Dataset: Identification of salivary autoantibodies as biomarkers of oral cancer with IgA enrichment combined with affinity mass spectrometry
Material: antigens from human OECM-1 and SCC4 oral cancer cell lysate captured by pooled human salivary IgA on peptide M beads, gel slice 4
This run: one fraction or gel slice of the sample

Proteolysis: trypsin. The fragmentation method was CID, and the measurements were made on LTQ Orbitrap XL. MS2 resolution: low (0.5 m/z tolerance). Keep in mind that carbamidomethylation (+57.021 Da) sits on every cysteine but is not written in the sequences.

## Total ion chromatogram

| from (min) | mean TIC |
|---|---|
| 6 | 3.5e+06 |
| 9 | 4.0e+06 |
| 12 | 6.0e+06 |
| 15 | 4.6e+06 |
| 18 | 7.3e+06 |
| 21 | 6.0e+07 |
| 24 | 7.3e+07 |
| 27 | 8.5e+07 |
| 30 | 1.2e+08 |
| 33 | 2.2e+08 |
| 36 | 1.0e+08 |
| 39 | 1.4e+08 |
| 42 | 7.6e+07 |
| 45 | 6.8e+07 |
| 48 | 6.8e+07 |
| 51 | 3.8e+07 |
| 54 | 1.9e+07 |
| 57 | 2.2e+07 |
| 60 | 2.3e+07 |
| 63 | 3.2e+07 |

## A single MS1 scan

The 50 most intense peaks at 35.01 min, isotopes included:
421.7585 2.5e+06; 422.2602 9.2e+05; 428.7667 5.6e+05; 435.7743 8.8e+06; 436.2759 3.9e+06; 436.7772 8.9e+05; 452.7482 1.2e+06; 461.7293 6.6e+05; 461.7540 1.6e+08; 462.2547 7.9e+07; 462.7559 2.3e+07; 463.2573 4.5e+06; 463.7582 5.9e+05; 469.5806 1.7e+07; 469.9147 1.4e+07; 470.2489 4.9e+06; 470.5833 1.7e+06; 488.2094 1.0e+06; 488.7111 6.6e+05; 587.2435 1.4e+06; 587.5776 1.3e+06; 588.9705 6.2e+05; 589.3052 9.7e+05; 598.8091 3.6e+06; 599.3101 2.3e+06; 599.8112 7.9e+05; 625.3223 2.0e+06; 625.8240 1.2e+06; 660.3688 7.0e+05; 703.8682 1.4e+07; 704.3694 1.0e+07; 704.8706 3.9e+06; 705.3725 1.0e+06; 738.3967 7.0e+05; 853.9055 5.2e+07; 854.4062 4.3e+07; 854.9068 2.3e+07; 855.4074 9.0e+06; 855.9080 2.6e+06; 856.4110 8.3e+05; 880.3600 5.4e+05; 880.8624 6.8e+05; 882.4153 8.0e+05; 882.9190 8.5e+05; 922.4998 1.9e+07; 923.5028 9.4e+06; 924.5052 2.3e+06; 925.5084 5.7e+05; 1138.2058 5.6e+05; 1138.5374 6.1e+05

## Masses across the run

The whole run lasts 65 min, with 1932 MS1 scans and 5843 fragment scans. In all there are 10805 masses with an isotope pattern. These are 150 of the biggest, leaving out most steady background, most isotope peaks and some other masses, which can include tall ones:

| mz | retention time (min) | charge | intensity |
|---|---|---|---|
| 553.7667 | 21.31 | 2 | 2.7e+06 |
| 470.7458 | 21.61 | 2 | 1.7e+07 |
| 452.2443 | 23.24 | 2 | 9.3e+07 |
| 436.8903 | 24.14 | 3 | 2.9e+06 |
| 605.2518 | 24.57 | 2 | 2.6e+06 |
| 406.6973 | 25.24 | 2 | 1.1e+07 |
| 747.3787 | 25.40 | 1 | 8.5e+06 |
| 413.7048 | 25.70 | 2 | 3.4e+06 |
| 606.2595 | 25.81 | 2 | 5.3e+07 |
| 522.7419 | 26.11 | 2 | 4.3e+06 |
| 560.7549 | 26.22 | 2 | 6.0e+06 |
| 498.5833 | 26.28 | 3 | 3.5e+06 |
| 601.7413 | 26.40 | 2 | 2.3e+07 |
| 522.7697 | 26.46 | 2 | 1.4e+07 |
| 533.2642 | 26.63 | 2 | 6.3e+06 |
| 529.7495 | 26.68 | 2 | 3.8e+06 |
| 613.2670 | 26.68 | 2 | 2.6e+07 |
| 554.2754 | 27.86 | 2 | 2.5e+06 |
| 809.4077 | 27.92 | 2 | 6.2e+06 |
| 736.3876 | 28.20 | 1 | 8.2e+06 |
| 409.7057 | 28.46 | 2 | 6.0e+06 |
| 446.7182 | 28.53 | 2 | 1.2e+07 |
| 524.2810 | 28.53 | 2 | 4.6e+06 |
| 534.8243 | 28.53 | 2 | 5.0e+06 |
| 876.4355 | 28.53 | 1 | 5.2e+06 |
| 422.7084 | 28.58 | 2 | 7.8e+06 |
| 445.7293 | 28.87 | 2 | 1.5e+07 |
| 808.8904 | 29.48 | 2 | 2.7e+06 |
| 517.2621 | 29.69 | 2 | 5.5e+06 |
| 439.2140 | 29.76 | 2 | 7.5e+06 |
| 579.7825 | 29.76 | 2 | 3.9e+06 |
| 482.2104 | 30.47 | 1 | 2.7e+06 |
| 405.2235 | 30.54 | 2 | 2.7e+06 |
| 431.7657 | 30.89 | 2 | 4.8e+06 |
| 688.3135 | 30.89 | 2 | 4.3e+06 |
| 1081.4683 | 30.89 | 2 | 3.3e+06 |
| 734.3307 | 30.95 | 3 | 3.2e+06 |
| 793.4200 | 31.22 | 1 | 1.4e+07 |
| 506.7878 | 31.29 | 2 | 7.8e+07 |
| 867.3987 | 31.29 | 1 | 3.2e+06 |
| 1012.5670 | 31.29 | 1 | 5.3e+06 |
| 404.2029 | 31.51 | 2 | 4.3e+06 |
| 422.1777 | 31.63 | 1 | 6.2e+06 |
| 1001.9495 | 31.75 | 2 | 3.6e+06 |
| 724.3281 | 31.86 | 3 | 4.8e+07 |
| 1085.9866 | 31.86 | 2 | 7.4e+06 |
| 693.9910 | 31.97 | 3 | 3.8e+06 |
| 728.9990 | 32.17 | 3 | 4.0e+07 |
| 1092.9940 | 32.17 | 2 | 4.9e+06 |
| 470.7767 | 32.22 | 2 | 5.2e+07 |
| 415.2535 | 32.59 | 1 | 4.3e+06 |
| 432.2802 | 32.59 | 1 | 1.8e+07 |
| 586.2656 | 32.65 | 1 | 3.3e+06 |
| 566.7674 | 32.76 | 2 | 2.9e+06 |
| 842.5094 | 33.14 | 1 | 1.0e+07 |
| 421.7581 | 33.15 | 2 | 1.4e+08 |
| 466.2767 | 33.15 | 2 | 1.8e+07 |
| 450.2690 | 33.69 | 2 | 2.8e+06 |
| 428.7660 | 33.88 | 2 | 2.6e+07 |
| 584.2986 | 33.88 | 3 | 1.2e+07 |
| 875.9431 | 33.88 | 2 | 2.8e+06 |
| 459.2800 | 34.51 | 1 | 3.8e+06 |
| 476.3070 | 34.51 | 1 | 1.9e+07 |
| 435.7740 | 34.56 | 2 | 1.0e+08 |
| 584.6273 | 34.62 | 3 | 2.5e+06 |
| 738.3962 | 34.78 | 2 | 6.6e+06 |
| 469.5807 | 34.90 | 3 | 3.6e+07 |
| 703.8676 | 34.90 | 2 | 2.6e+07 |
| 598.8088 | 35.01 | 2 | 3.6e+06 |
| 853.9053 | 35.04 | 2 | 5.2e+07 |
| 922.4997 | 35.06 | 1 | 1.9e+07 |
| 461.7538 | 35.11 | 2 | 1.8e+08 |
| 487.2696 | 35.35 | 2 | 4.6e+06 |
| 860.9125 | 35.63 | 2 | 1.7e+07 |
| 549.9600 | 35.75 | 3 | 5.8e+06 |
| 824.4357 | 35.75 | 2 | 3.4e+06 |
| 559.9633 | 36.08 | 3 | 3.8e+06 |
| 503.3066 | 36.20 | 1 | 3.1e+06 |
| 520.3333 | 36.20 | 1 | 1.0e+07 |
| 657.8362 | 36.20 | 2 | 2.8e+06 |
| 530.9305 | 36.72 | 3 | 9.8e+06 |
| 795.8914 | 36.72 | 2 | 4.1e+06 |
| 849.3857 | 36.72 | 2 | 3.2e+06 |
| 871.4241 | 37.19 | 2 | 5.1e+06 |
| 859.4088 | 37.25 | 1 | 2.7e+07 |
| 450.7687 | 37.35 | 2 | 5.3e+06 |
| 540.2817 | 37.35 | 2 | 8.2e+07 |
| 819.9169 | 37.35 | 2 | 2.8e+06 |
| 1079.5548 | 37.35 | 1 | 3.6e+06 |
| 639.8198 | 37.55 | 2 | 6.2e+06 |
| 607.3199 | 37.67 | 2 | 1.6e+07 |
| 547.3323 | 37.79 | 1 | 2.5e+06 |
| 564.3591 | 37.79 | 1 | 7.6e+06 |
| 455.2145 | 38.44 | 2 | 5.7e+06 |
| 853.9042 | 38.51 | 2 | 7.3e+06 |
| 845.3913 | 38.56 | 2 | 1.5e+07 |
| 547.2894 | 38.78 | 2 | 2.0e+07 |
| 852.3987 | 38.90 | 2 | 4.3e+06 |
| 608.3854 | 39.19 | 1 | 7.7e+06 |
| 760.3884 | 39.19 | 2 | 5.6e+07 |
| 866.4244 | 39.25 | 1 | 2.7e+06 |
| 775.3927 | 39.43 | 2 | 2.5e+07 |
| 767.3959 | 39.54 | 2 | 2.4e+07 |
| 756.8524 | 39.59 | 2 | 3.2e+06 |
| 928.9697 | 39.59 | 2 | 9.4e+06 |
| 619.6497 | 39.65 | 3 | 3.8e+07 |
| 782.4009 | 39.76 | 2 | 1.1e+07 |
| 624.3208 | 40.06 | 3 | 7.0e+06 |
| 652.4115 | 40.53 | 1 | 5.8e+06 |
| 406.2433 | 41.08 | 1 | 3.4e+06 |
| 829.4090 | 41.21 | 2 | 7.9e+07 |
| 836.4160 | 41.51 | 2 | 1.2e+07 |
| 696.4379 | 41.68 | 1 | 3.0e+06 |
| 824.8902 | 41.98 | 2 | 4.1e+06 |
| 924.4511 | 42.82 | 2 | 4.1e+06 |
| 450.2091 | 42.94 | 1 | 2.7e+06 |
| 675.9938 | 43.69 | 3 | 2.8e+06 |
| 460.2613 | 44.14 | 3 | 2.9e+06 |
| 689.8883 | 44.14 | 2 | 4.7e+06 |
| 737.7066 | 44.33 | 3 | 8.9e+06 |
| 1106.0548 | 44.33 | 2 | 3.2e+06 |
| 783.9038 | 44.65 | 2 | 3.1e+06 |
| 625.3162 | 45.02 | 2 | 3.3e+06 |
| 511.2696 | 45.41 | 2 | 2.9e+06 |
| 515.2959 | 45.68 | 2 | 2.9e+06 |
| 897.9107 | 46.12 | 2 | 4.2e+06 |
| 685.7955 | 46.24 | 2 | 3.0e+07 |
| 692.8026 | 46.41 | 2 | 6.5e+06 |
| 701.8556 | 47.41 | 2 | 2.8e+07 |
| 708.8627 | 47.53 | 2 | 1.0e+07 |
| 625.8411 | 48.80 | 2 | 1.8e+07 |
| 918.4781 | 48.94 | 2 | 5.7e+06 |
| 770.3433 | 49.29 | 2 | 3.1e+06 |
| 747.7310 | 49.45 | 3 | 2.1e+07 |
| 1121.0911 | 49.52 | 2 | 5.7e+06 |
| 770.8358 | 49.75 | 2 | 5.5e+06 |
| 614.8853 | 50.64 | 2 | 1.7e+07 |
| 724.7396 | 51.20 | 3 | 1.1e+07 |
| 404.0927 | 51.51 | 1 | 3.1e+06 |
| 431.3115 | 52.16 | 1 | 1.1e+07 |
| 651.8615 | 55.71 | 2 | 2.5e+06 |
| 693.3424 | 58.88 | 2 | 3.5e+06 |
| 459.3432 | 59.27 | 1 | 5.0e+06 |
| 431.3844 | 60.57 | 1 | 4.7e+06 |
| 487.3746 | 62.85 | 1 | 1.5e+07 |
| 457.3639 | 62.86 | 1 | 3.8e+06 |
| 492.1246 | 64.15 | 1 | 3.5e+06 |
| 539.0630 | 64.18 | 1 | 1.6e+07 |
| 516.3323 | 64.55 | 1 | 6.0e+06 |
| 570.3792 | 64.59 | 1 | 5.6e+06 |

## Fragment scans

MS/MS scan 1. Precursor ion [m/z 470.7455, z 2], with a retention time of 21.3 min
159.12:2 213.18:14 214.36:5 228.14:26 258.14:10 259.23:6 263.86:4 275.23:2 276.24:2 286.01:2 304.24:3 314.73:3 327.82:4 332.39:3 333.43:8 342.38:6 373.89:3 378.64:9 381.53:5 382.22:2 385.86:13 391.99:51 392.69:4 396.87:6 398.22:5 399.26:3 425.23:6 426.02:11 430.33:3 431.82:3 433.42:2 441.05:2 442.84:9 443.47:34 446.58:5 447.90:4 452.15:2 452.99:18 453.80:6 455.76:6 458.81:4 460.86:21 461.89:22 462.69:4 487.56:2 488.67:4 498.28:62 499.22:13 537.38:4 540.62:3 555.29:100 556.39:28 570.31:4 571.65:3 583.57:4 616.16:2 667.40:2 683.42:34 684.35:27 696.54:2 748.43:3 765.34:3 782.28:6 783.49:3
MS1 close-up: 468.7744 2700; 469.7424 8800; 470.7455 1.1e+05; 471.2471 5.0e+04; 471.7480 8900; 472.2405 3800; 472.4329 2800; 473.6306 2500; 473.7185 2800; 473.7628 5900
Shortlist: {"SAVQGPPER": "99%"}
Explained peaks: {"159.12": "b_2", "258.14": "b_3", "304.24": "y_2", "391.99": "y_7^2", "425.23": "b_5-18", "443.47": "b_5", "461.89": "parent-18^2", "498.28": "y_4", "499.22": "y_4 M+1", "537.38": "y_5-18", "555.29": "y_5", "556.39": "y_5 M+1", "683.42": "y_6", "748.43": "b_8-18"}

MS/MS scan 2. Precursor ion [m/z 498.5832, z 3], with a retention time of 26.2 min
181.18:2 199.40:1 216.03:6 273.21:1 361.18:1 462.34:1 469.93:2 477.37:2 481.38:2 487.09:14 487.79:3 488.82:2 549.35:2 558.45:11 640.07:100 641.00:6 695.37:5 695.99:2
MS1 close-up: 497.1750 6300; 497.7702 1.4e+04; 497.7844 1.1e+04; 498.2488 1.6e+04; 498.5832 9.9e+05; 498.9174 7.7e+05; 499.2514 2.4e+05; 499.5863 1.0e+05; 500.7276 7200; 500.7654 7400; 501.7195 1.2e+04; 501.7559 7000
Shortlist: {"SQYEQLAEQNRK": "90%"}
Explained peaks: {"216.03": "b_2", "469.93": "y_11^3", "558.45": "y_9^2", "640.07": "y_10^2"}

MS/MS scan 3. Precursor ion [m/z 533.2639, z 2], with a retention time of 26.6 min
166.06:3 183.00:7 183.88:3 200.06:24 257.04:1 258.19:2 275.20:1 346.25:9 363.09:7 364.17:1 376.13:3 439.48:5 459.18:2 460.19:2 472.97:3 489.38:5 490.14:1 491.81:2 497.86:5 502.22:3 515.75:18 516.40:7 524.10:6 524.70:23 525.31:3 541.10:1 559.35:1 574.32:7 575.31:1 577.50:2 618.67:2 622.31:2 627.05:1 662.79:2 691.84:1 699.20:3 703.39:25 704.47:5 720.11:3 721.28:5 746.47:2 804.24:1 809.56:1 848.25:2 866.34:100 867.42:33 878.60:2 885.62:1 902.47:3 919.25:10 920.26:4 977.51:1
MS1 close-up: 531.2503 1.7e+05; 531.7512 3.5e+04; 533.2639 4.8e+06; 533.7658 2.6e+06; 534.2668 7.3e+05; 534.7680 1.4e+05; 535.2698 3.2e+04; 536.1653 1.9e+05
Shortlist: {"AQYEDIAQK": "99%"}
Explained peaks: {"183.00": "b_2-17", "200.06": "b_2", "258.19": "y_2-17", "346.25": "y_3", "363.09": "b_3", "364.17": "b_3 M+1", "497.86": "y_8^2", "574.32": "y_5", "575.31": "y_5 M+1", "703.39": "y_6", "704.47": "y_6 M+1", "866.34": "y_7", "867.42": "y_7 M+1", "902.47": "b_8-17", "919.25": "b_8", "920.26": "b_8 M+1"}

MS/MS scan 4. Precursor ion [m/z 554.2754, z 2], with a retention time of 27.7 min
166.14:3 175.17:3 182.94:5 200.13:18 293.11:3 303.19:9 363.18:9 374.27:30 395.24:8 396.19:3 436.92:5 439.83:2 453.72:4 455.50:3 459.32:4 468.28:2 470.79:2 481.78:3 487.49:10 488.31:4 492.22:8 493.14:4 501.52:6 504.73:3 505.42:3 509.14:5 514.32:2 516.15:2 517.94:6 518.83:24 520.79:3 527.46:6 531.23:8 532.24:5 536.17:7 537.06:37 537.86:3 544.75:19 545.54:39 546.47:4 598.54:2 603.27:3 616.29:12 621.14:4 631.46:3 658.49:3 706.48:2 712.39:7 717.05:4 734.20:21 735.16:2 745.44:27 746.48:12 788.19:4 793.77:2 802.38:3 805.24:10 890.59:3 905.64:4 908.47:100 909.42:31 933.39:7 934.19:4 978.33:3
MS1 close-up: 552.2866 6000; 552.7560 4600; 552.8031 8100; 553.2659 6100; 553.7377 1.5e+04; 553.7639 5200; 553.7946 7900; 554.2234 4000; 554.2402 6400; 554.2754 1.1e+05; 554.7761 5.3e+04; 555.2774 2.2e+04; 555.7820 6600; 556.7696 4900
Shortlist: {"AQYEEIAQR": "99%"}
Explained peaks: {"175.17": "y_1", "200.13": "b_2", "303.19": "y_2", "363.18": "b_3", "374.27": "y_3", "487.49": "y_4", "488.31": "y_4 M+1", "492.22": "b_4", "518.83": "y_8^2", "545.54": "parent-18^2", "603.27": "b_5-18", "616.29": "y_5", "734.20": "b_6", "735.16": "b_6 M+1", "745.44": "y_6", "746.48": "y_6 M+1", "805.24": "b_7", "908.47": "y_7", "909.42": "y_7 M+1", "933.39": "b_8"}

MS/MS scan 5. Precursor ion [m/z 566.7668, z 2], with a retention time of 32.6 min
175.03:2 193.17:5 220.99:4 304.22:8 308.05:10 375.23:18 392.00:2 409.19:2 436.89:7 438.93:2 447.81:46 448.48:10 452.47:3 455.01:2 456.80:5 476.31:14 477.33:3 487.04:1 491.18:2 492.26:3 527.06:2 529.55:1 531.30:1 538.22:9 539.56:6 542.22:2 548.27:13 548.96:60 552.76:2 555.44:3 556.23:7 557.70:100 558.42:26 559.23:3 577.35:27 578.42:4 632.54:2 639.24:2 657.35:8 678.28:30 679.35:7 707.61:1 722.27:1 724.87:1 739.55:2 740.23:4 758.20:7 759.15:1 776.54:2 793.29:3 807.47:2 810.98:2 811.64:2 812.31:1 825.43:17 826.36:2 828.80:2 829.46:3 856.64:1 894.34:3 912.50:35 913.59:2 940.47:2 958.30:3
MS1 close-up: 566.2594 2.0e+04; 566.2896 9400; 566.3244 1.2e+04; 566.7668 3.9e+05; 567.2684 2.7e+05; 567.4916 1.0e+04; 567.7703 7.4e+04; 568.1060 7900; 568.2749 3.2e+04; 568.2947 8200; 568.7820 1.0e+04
Shortlist: {"GYSFTTTAER": "99%"}
Explained peaks: {"193.17": "a_2", "220.99": "b_2", "304.22": "y_2", "308.05": "b_3", "375.23": "y_3", "447.81": "y_8-18^2", "456.80": "y_8^2", "476.31": "y_4", "477.33": "y_4 M+1", "538.22": "b_5-18", "556.23": "b_5", "557.70": "parent-18^2", "577.35": "y_5", "578.42": "y_5 M+1", "639.24": "b_6-18", "657.35": "b_6", "678.28": "y_6", "679.35": "y_6 M+1", "807.47": "y_7-18", "825.43": "y_7", "826.36": "y_7 M+1", "829.46": "b_8", "912.50": "y_8", "913.59": "y_8 M+1", "940.47": "b_9-18", "958.30": "b_9"}

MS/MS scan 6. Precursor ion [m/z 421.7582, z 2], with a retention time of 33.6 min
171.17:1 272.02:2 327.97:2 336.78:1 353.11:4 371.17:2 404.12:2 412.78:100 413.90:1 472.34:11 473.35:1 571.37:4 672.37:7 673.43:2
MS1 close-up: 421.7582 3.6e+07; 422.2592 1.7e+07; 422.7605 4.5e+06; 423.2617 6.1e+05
Shortlist: {"VATVSLPR": "99%"}
Explained peaks: {"171.17": "b_2", "353.11": "b_4-18", "371.17": "b_4", "412.78": "parent-18^2", "472.34": "y_4", "473.35": "y_4 M+1", "672.37": "y_6", "673.43": "y_6 M+1"}

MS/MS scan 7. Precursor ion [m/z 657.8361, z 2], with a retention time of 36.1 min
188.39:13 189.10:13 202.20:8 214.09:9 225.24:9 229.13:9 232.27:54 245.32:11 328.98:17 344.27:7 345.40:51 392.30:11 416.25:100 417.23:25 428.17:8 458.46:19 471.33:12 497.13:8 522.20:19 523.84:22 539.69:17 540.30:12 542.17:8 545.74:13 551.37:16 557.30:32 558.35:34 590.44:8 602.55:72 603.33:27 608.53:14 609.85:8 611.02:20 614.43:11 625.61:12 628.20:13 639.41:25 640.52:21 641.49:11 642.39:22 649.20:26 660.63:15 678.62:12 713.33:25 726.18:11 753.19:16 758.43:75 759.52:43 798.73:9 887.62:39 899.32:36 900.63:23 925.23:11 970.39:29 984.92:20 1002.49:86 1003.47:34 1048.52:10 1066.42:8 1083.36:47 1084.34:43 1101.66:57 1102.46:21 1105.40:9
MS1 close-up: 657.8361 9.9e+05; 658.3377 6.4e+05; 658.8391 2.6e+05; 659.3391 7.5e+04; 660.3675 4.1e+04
Shortlist: {"VNVDEVGGEALGR": "99%"}
Explained peaks: {"214.09": "b_2", "232.27": "y_2", "345.40": "y_3", "416.25": "y_4", "417.23": "y_4 M+1", "428.17": "b_4", "540.30": "b_5-17", "551.37": "y_11^2", "557.30": "b_5", "602.55": "y_6", "608.53": "y_12^2", "639.41": "b_6-17", "642.39": "y_7-17", "713.33": "b_7", "758.43": "y_8", "759.52": "y_8 M+1", "887.62": "y_9", "899.32": "b_9", "970.39": "b_10", "1002.49": "y_10", "1003.47": "y_10 M+1", "1083.36": "b_11", "1101.66": "y_11", "1102.46": "y_11 M+1"}

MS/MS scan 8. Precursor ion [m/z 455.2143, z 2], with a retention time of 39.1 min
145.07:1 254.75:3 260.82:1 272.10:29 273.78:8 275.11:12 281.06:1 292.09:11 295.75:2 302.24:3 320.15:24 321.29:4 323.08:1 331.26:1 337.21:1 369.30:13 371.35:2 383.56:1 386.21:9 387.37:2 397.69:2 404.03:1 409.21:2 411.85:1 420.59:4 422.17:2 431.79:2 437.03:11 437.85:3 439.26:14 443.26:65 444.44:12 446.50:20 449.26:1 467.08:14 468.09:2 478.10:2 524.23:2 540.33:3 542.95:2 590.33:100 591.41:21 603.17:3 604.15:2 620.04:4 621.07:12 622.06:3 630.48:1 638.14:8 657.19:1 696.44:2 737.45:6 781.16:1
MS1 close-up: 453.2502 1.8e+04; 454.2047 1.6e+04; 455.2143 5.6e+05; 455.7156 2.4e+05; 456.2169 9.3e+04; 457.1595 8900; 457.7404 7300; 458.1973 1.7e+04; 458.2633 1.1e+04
Shortlist: {"DGFFGNPR": "99%"}
Explained peaks: {"272.10": "y_2", "292.09": "a_3", "302.24": "b_3-18", "320.15": "b_3", "369.30": "y_6^2", "386.21": "y_3", "387.37": "y_3 M+1", "443.26": "y_4", "444.44": "y_4 M+1", "446.50": "parent-18^2", "467.08": "b_4", "468.09": "b_4 M+1", "524.23": "b_5", "590.33": "y_5", "591.41": "y_5 M+1", "638.14": "b_6", "737.45": "y_6"}

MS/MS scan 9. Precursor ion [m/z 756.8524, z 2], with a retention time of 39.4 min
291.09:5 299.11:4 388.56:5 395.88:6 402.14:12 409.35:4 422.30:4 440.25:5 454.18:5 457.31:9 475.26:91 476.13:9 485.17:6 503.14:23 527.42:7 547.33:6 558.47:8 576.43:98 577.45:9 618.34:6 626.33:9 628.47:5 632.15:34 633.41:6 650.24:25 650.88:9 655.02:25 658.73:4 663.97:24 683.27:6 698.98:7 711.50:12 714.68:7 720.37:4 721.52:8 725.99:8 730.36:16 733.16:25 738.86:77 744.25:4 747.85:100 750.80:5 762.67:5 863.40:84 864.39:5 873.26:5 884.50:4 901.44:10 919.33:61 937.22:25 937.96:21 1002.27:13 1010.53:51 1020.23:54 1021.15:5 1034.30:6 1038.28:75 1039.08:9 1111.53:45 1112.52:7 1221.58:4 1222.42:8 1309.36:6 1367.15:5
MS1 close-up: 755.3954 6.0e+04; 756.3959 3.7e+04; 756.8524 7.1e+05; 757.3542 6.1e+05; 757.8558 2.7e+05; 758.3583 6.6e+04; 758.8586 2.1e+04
Shortlist: {"DASGATFTWTPSSGK": "99%"}
Explained peaks: {"291.09": "y_3", "402.14": "b_5", "457.31": "y_5-18", "475.26": "y_5", "476.13": "y_5 M+1", "485.17": "b_6-18", "503.14": "b_6", "576.43": "y_6", "577.45": "y_6 M+1", "632.15": "b_7-18", "650.24": "b_7", "655.02": "y_13-18^2", "663.97": "y_13^2", "744.25": "y_7-18", "747.85": "parent-18^2", "863.40": "y_8", "864.39": "y_8 M+1", "919.33": "b_9-18", "1010.53": "y_9", "1038.28": "b_10", "1111.53": "y_10", "1112.52": "y_10 M+1", "1221.58": "y_12-18", "1222.42": "b_12"}

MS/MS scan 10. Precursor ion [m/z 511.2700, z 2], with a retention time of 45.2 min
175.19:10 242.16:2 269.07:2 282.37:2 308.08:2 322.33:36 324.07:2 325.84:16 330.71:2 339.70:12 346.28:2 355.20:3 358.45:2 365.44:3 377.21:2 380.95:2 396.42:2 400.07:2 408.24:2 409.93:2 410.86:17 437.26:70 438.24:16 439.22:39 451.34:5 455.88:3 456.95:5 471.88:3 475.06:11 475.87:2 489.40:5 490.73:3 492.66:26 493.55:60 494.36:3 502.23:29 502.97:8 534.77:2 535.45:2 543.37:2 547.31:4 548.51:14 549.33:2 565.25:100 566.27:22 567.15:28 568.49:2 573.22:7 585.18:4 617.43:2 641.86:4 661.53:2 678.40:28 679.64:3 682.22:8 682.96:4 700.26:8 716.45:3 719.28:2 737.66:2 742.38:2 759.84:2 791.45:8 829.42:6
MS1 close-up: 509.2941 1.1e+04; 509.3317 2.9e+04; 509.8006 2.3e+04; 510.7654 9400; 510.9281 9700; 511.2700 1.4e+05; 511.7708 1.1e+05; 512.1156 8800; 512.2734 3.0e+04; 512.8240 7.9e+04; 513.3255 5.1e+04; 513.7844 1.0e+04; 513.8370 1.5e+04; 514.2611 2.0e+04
Shortlist: {"ETLLQDFR": "99%"}
Explained peaks: {"175.19": "y_1", "322.33": "y_2", "339.70": "y_5^2", "437.26": "y_3", "438.24": "y_3 M+1", "439.22": "b_4-18", "502.23": "parent-18^2", "547.31": "y_4-18", "565.25": "y_4", "566.27": "y_4 M+1", "567.15": "b_5-18", "678.40": "y_5", "682.22": "b_6-18", "700.26": "b_6", "791.45": "y_6", "829.42": "b_7-18"}

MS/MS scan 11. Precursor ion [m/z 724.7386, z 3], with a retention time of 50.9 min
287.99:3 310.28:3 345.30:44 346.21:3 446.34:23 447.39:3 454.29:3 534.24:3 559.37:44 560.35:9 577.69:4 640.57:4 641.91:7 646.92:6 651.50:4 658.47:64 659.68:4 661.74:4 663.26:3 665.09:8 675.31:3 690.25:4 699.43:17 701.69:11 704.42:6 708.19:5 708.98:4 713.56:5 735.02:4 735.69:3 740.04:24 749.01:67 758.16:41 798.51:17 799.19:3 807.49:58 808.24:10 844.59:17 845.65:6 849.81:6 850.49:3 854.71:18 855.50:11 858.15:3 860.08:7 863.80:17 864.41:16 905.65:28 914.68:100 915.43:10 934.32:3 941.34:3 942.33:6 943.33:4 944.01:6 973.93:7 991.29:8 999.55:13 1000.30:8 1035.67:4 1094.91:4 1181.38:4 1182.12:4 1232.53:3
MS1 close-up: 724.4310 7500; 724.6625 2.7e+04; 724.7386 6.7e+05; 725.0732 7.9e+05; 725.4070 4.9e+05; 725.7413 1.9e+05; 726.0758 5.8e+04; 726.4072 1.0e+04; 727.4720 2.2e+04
Shortlist: {"ILLNPQDKDGSFSVVITGLR": "99%"}
Explained peaks: {"345.30": "y_3", "446.34": "y_4", "447.39": "y_4 M+1", "454.29": "b_4", "559.37": "y_5", "560.35": "y_5 M+1", "651.50": "a_6", "658.47": "y_6", "665.09": "b_12^2", "699.43": "b_13-18^2", "749.01": "b_14-18^2", "758.16": "b_14^2", "798.51": "b_15-18^2", "807.49": "b_15^2", "844.59": "y_8", "845.65": "y_8 M+1", "860.08": "y_16^2", "863.80": "b_16^2", "905.65": "b_17-18^2 or b_8-17", "914.68": "b_17^2", "999.55": "b_19^2"}

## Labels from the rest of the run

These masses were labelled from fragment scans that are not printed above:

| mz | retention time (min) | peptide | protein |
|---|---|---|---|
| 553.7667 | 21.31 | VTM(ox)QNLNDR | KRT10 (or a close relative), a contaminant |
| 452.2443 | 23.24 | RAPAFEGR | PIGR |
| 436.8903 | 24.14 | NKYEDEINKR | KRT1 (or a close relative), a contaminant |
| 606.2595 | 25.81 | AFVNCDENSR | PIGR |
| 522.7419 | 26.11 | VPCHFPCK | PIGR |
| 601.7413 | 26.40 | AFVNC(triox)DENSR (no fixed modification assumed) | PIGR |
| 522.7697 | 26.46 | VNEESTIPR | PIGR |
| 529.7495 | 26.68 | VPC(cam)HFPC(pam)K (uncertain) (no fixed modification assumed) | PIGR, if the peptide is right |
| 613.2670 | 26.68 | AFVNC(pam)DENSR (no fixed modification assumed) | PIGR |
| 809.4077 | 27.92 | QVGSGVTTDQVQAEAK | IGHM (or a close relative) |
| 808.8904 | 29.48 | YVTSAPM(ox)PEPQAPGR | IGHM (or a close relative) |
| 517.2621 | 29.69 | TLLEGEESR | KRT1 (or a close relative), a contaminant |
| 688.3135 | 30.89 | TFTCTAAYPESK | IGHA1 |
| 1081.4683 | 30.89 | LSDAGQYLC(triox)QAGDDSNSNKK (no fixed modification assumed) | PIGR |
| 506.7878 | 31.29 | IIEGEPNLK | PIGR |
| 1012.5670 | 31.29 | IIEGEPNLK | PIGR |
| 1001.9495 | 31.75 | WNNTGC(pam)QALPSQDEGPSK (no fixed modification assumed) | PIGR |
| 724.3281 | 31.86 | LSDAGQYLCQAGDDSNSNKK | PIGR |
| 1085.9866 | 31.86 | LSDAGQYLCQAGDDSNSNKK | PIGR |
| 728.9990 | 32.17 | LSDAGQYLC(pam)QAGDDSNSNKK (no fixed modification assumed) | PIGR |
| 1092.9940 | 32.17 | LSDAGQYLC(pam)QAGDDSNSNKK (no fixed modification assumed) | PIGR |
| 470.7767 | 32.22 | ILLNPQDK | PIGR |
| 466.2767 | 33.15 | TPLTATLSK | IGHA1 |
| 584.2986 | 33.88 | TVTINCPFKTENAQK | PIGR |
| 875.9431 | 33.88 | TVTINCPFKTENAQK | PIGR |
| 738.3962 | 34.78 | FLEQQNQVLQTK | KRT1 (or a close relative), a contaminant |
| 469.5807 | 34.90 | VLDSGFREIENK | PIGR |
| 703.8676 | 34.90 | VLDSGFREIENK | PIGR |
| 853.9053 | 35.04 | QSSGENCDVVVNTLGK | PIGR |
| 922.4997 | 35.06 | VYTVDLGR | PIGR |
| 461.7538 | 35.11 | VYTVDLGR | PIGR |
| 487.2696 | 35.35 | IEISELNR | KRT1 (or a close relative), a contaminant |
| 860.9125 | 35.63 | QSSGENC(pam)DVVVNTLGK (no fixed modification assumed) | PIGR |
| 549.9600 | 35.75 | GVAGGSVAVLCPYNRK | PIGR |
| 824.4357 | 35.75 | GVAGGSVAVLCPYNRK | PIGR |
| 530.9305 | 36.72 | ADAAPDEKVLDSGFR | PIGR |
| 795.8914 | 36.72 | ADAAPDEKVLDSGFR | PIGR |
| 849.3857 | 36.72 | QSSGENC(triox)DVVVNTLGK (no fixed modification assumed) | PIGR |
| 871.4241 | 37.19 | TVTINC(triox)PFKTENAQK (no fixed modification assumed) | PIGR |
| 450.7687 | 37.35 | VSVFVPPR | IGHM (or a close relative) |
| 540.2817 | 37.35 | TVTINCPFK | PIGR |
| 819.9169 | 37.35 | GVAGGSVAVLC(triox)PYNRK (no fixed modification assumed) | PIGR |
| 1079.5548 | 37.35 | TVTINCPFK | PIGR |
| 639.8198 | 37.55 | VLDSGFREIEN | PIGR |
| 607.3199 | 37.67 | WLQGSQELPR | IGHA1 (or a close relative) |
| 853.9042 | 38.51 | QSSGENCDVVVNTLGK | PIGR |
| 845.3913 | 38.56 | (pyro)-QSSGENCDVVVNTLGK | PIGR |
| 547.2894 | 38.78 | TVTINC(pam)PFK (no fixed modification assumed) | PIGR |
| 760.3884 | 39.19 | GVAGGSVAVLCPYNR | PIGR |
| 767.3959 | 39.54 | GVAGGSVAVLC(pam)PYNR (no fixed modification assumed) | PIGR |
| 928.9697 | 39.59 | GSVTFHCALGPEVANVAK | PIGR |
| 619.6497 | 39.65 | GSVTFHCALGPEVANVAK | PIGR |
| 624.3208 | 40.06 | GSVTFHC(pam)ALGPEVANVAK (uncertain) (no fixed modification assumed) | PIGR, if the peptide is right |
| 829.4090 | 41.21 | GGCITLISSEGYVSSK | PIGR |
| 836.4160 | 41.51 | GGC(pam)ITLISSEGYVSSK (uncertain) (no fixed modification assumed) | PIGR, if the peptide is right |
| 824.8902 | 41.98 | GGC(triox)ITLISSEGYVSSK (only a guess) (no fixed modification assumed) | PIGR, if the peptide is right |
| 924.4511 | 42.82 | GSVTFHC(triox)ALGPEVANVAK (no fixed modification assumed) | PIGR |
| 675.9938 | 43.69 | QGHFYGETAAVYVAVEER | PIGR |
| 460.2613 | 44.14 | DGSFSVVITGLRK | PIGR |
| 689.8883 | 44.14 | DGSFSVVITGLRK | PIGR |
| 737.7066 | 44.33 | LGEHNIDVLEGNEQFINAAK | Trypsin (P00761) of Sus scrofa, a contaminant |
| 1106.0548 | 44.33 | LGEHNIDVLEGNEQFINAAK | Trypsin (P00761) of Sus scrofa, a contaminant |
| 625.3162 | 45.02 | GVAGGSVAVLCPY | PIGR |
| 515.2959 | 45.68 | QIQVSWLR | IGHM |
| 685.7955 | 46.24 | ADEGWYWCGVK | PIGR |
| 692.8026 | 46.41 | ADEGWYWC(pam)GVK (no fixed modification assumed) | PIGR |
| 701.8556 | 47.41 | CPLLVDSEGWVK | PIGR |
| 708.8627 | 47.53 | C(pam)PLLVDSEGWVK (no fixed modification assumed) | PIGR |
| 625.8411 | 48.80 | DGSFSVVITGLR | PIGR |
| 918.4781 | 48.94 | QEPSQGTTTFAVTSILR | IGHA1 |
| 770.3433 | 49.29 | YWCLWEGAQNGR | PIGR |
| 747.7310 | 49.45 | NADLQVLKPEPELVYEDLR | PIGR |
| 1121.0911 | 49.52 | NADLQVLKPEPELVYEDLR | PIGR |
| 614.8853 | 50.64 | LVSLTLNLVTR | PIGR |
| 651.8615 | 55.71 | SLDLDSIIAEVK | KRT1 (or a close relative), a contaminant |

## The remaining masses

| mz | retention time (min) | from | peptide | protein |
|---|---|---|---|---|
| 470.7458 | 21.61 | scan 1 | SAVQGPPER | IGHA1 (or a close relative) |
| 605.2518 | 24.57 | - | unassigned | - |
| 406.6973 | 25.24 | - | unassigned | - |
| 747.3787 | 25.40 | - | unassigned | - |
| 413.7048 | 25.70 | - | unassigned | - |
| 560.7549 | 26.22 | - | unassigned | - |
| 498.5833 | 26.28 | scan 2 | SQYEQLAEQNRK | KRT10 (or a close relative), a contaminant |
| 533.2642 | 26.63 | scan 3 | AQYEDIAQK | KRT1 (or a close relative), a contaminant |
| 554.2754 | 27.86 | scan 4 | AQYEEIAQR | KRT2 (or a close relative), a contaminant |
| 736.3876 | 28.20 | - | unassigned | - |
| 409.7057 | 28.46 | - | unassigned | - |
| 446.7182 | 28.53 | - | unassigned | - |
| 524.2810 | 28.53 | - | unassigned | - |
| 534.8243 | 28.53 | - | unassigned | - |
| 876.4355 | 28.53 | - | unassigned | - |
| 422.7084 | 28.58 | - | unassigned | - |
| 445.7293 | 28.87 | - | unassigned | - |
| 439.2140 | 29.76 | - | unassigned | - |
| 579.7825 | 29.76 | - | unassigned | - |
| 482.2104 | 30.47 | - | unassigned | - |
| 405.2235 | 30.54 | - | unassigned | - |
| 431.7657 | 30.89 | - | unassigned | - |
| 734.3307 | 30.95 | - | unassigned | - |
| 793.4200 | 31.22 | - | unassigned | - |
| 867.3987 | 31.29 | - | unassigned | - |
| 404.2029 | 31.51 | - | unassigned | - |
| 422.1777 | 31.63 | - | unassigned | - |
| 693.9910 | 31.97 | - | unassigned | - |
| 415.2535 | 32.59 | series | probably an ethoxylated polymer, in a series with steps of C2H4O | - |
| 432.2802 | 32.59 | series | probably an ethoxylated polymer, in a series with steps of C2H4O | - |
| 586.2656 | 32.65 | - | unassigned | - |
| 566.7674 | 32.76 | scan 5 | GYSFTTTAER | ACTG1 (or a close relative) |
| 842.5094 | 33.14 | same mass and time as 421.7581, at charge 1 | VATVSLPR | Trypsin (P00761) of Sus scrofa, a contaminant |
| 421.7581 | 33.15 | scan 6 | VATVSLPR | Trypsin (P00761) of Sus scrofa, a contaminant |
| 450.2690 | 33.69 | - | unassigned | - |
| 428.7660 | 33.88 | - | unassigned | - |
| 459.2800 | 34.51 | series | probably an ethoxylated polymer, in a series with steps of C2H4O | - |
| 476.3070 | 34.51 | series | probably an ethoxylated polymer, in a series with steps of C2H4O | - |
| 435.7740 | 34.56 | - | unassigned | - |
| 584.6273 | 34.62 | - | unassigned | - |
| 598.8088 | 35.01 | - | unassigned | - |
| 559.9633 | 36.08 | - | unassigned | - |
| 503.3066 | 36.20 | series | probably an ethoxylated polymer, in a series with steps of C2H4O | - |
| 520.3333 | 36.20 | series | probably an ethoxylated polymer, in a series with steps of C2H4O | - |
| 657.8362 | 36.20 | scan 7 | VNVDEVGGEALGR | HBB (or a close relative) |
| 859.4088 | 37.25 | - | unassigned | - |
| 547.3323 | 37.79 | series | probably an ethoxylated polymer, in a series with steps of C2H4O | - |
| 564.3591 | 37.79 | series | probably an ethoxylated polymer, in a series with steps of C2H4O | - |
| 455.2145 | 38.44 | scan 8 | DGFFGNPR | IGHM (or a close relative) |
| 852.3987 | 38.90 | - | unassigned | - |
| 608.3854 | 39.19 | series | probably an ethoxylated polymer, in a series with steps of C2H4O | - |
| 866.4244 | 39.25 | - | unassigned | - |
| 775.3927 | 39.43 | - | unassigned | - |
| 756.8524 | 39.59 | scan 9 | DASGATFTWTPSSGK | Immunoglobulin alpha-2 heavy chain (P0DOX2) (or a close relative) |
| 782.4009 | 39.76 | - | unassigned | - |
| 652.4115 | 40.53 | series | probably an ethoxylated polymer, in a series with steps of C2H4O | - |
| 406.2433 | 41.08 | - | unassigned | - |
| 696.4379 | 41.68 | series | probably an ethoxylated polymer, in a series with steps of C2H4O | - |
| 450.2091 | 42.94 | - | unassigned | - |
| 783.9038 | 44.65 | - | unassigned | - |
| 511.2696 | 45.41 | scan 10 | ETLLQDFR | AMBP |
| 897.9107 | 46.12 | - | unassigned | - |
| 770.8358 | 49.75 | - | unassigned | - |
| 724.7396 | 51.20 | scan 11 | ILLNPQDKDGSFSVVITGLR | PIGR |
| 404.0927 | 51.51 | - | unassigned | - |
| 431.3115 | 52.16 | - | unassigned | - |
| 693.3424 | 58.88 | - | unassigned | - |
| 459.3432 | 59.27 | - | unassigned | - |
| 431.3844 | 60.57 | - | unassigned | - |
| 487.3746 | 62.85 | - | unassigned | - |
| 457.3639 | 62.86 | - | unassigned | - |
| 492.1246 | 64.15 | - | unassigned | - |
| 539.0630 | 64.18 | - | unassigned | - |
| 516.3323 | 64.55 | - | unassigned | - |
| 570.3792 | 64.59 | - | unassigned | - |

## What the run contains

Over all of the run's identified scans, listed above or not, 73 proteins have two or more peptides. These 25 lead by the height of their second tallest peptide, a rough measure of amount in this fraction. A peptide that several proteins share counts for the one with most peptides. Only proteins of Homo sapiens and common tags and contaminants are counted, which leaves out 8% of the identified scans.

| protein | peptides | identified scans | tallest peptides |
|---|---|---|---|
| Polymeric immunoglobulin receptor (PIGR, P01833) | 88 | 993 | 1.8e+08 1.1e+08 9.3e+07 |
| Trypsin (P00761, Sus scrofa), a common contaminant | 13 | 112 | 1.4e+08 6.1e+07 8.9e+06 |
| Immunoglobulin heavy constant alpha 1 (IGHA1, P01876) | 10 | 72 | 1.8e+07 1.7e+07 1.6e+07 |
| Keratin, type II cytoskeletal 1 (KRT1, P04264), a common contaminant | 40 | 109 | 6.6e+06 6.3e+06 5.5e+06 |
| Immunoglobulin heavy constant mu (IGHM, P01871) | 16 | 75 | 6.2e+06 5.7e+06 5.3e+06 |
| Keratin, type I cytoskeletal 10 (KRT10, P13645), a common contaminant | 26 | 68 | 3.7e+06 3.5e+06 2.7e+06 |
| Actin, cytoplasmic 2 (ACTG1, P63261) (or a close relative) | 14 | 39 | 2.9e+06 2.1e+06 1.6e+06 |
| Keratin, type II cytoskeletal 2 epidermal (KRT2, P35908), a common contaminant | 26 | 55 | 2.5e+06 2.0e+06 1.2e+06 |
| Keratin, type I cytoskeletal 9 (KRT9, P35527), a common contaminant | 16 | 37 | 1.9e+06 1.7e+06 1.2e+06 |
| Hemoglobin subunit beta (HBB, P68871) | 11 | 29 | 2.8e+06 1.6e+06 1.4e+06 |
| Albumin (ALB, P02768) | 17 | 38 | 1.2e+06 1.1e+06 8.3e+05 |
| Alpha-1-antitrypsin (SERPINA1, P01009) | 11 | 28 | 9.9e+05 8.6e+05 7.8e+05 |
| Protein AMBP (AMBP, P02760) | 8 | 28 | 2.9e+06 7.1e+05 2.1e+05 |
| Hemoglobin subunit alpha (HBA1, P69905) | 5 | 12 | 1.5e+06 6.9e+05 5.6e+05 |
| Immunoglobulin alpha-2 heavy chain (P0DOX2) | 8 | 15 | 3.2e+06 6.0e+05 4.3e+05 |
| Carbonic anhydrase 6 (CA6, P23280) | 5 | 12 | 9.3e+05 5.5e+05 1.4e+05 |
| Lactotransferrin (LTF, P02788) | 20 | 36 | 5.2e+05 5.2e+05 4.3e+05 |
| Keratin, type II cytoskeletal 5 (KRT5, P13647), a common contaminant | 10 | 15 | 4.8e+05 4.6e+05 3.9e+05 |
| Immunoglobulin kappa light chain (P0DOX7) (or a close relative) | 6 | 19 | 5.1e+05 4.4e+05 3.1e+05 |
| Alpha-S1-casein (CSN1S1, P02662, Bos taurus), a common contaminant | 6 | 15 | 1.0e+06 4.4e+05 2.8e+05 |
| Alpha-S2-casein (CSN1S2, P02663, Bos taurus), a common contaminant | 5 | 8 | 8.2e+05 4.1e+05 1.6e+05 |
| Neutrophil elastase (ELANE, P08246) | 3 | 5 | 4.2e+05 3.8e+05 1.1e+05 |
| Keratin, type I cytoskeletal 14 (KRT14, P02533), a common contaminant | 9 | 17 | 4.3e+05 3.3e+05 2.6e+05 |
| Immunoglobulin lambda constant 2 (IGLC2, P0DOY2) (or a close relative) | 2 | 10 | 2.4e+06 3.3e+05 |
| Heat shock protein HSP 90-alpha (HSP90AA1, P07900) | 10 | 16 | 3.4e+05 3.1e+05 2.8e+05 |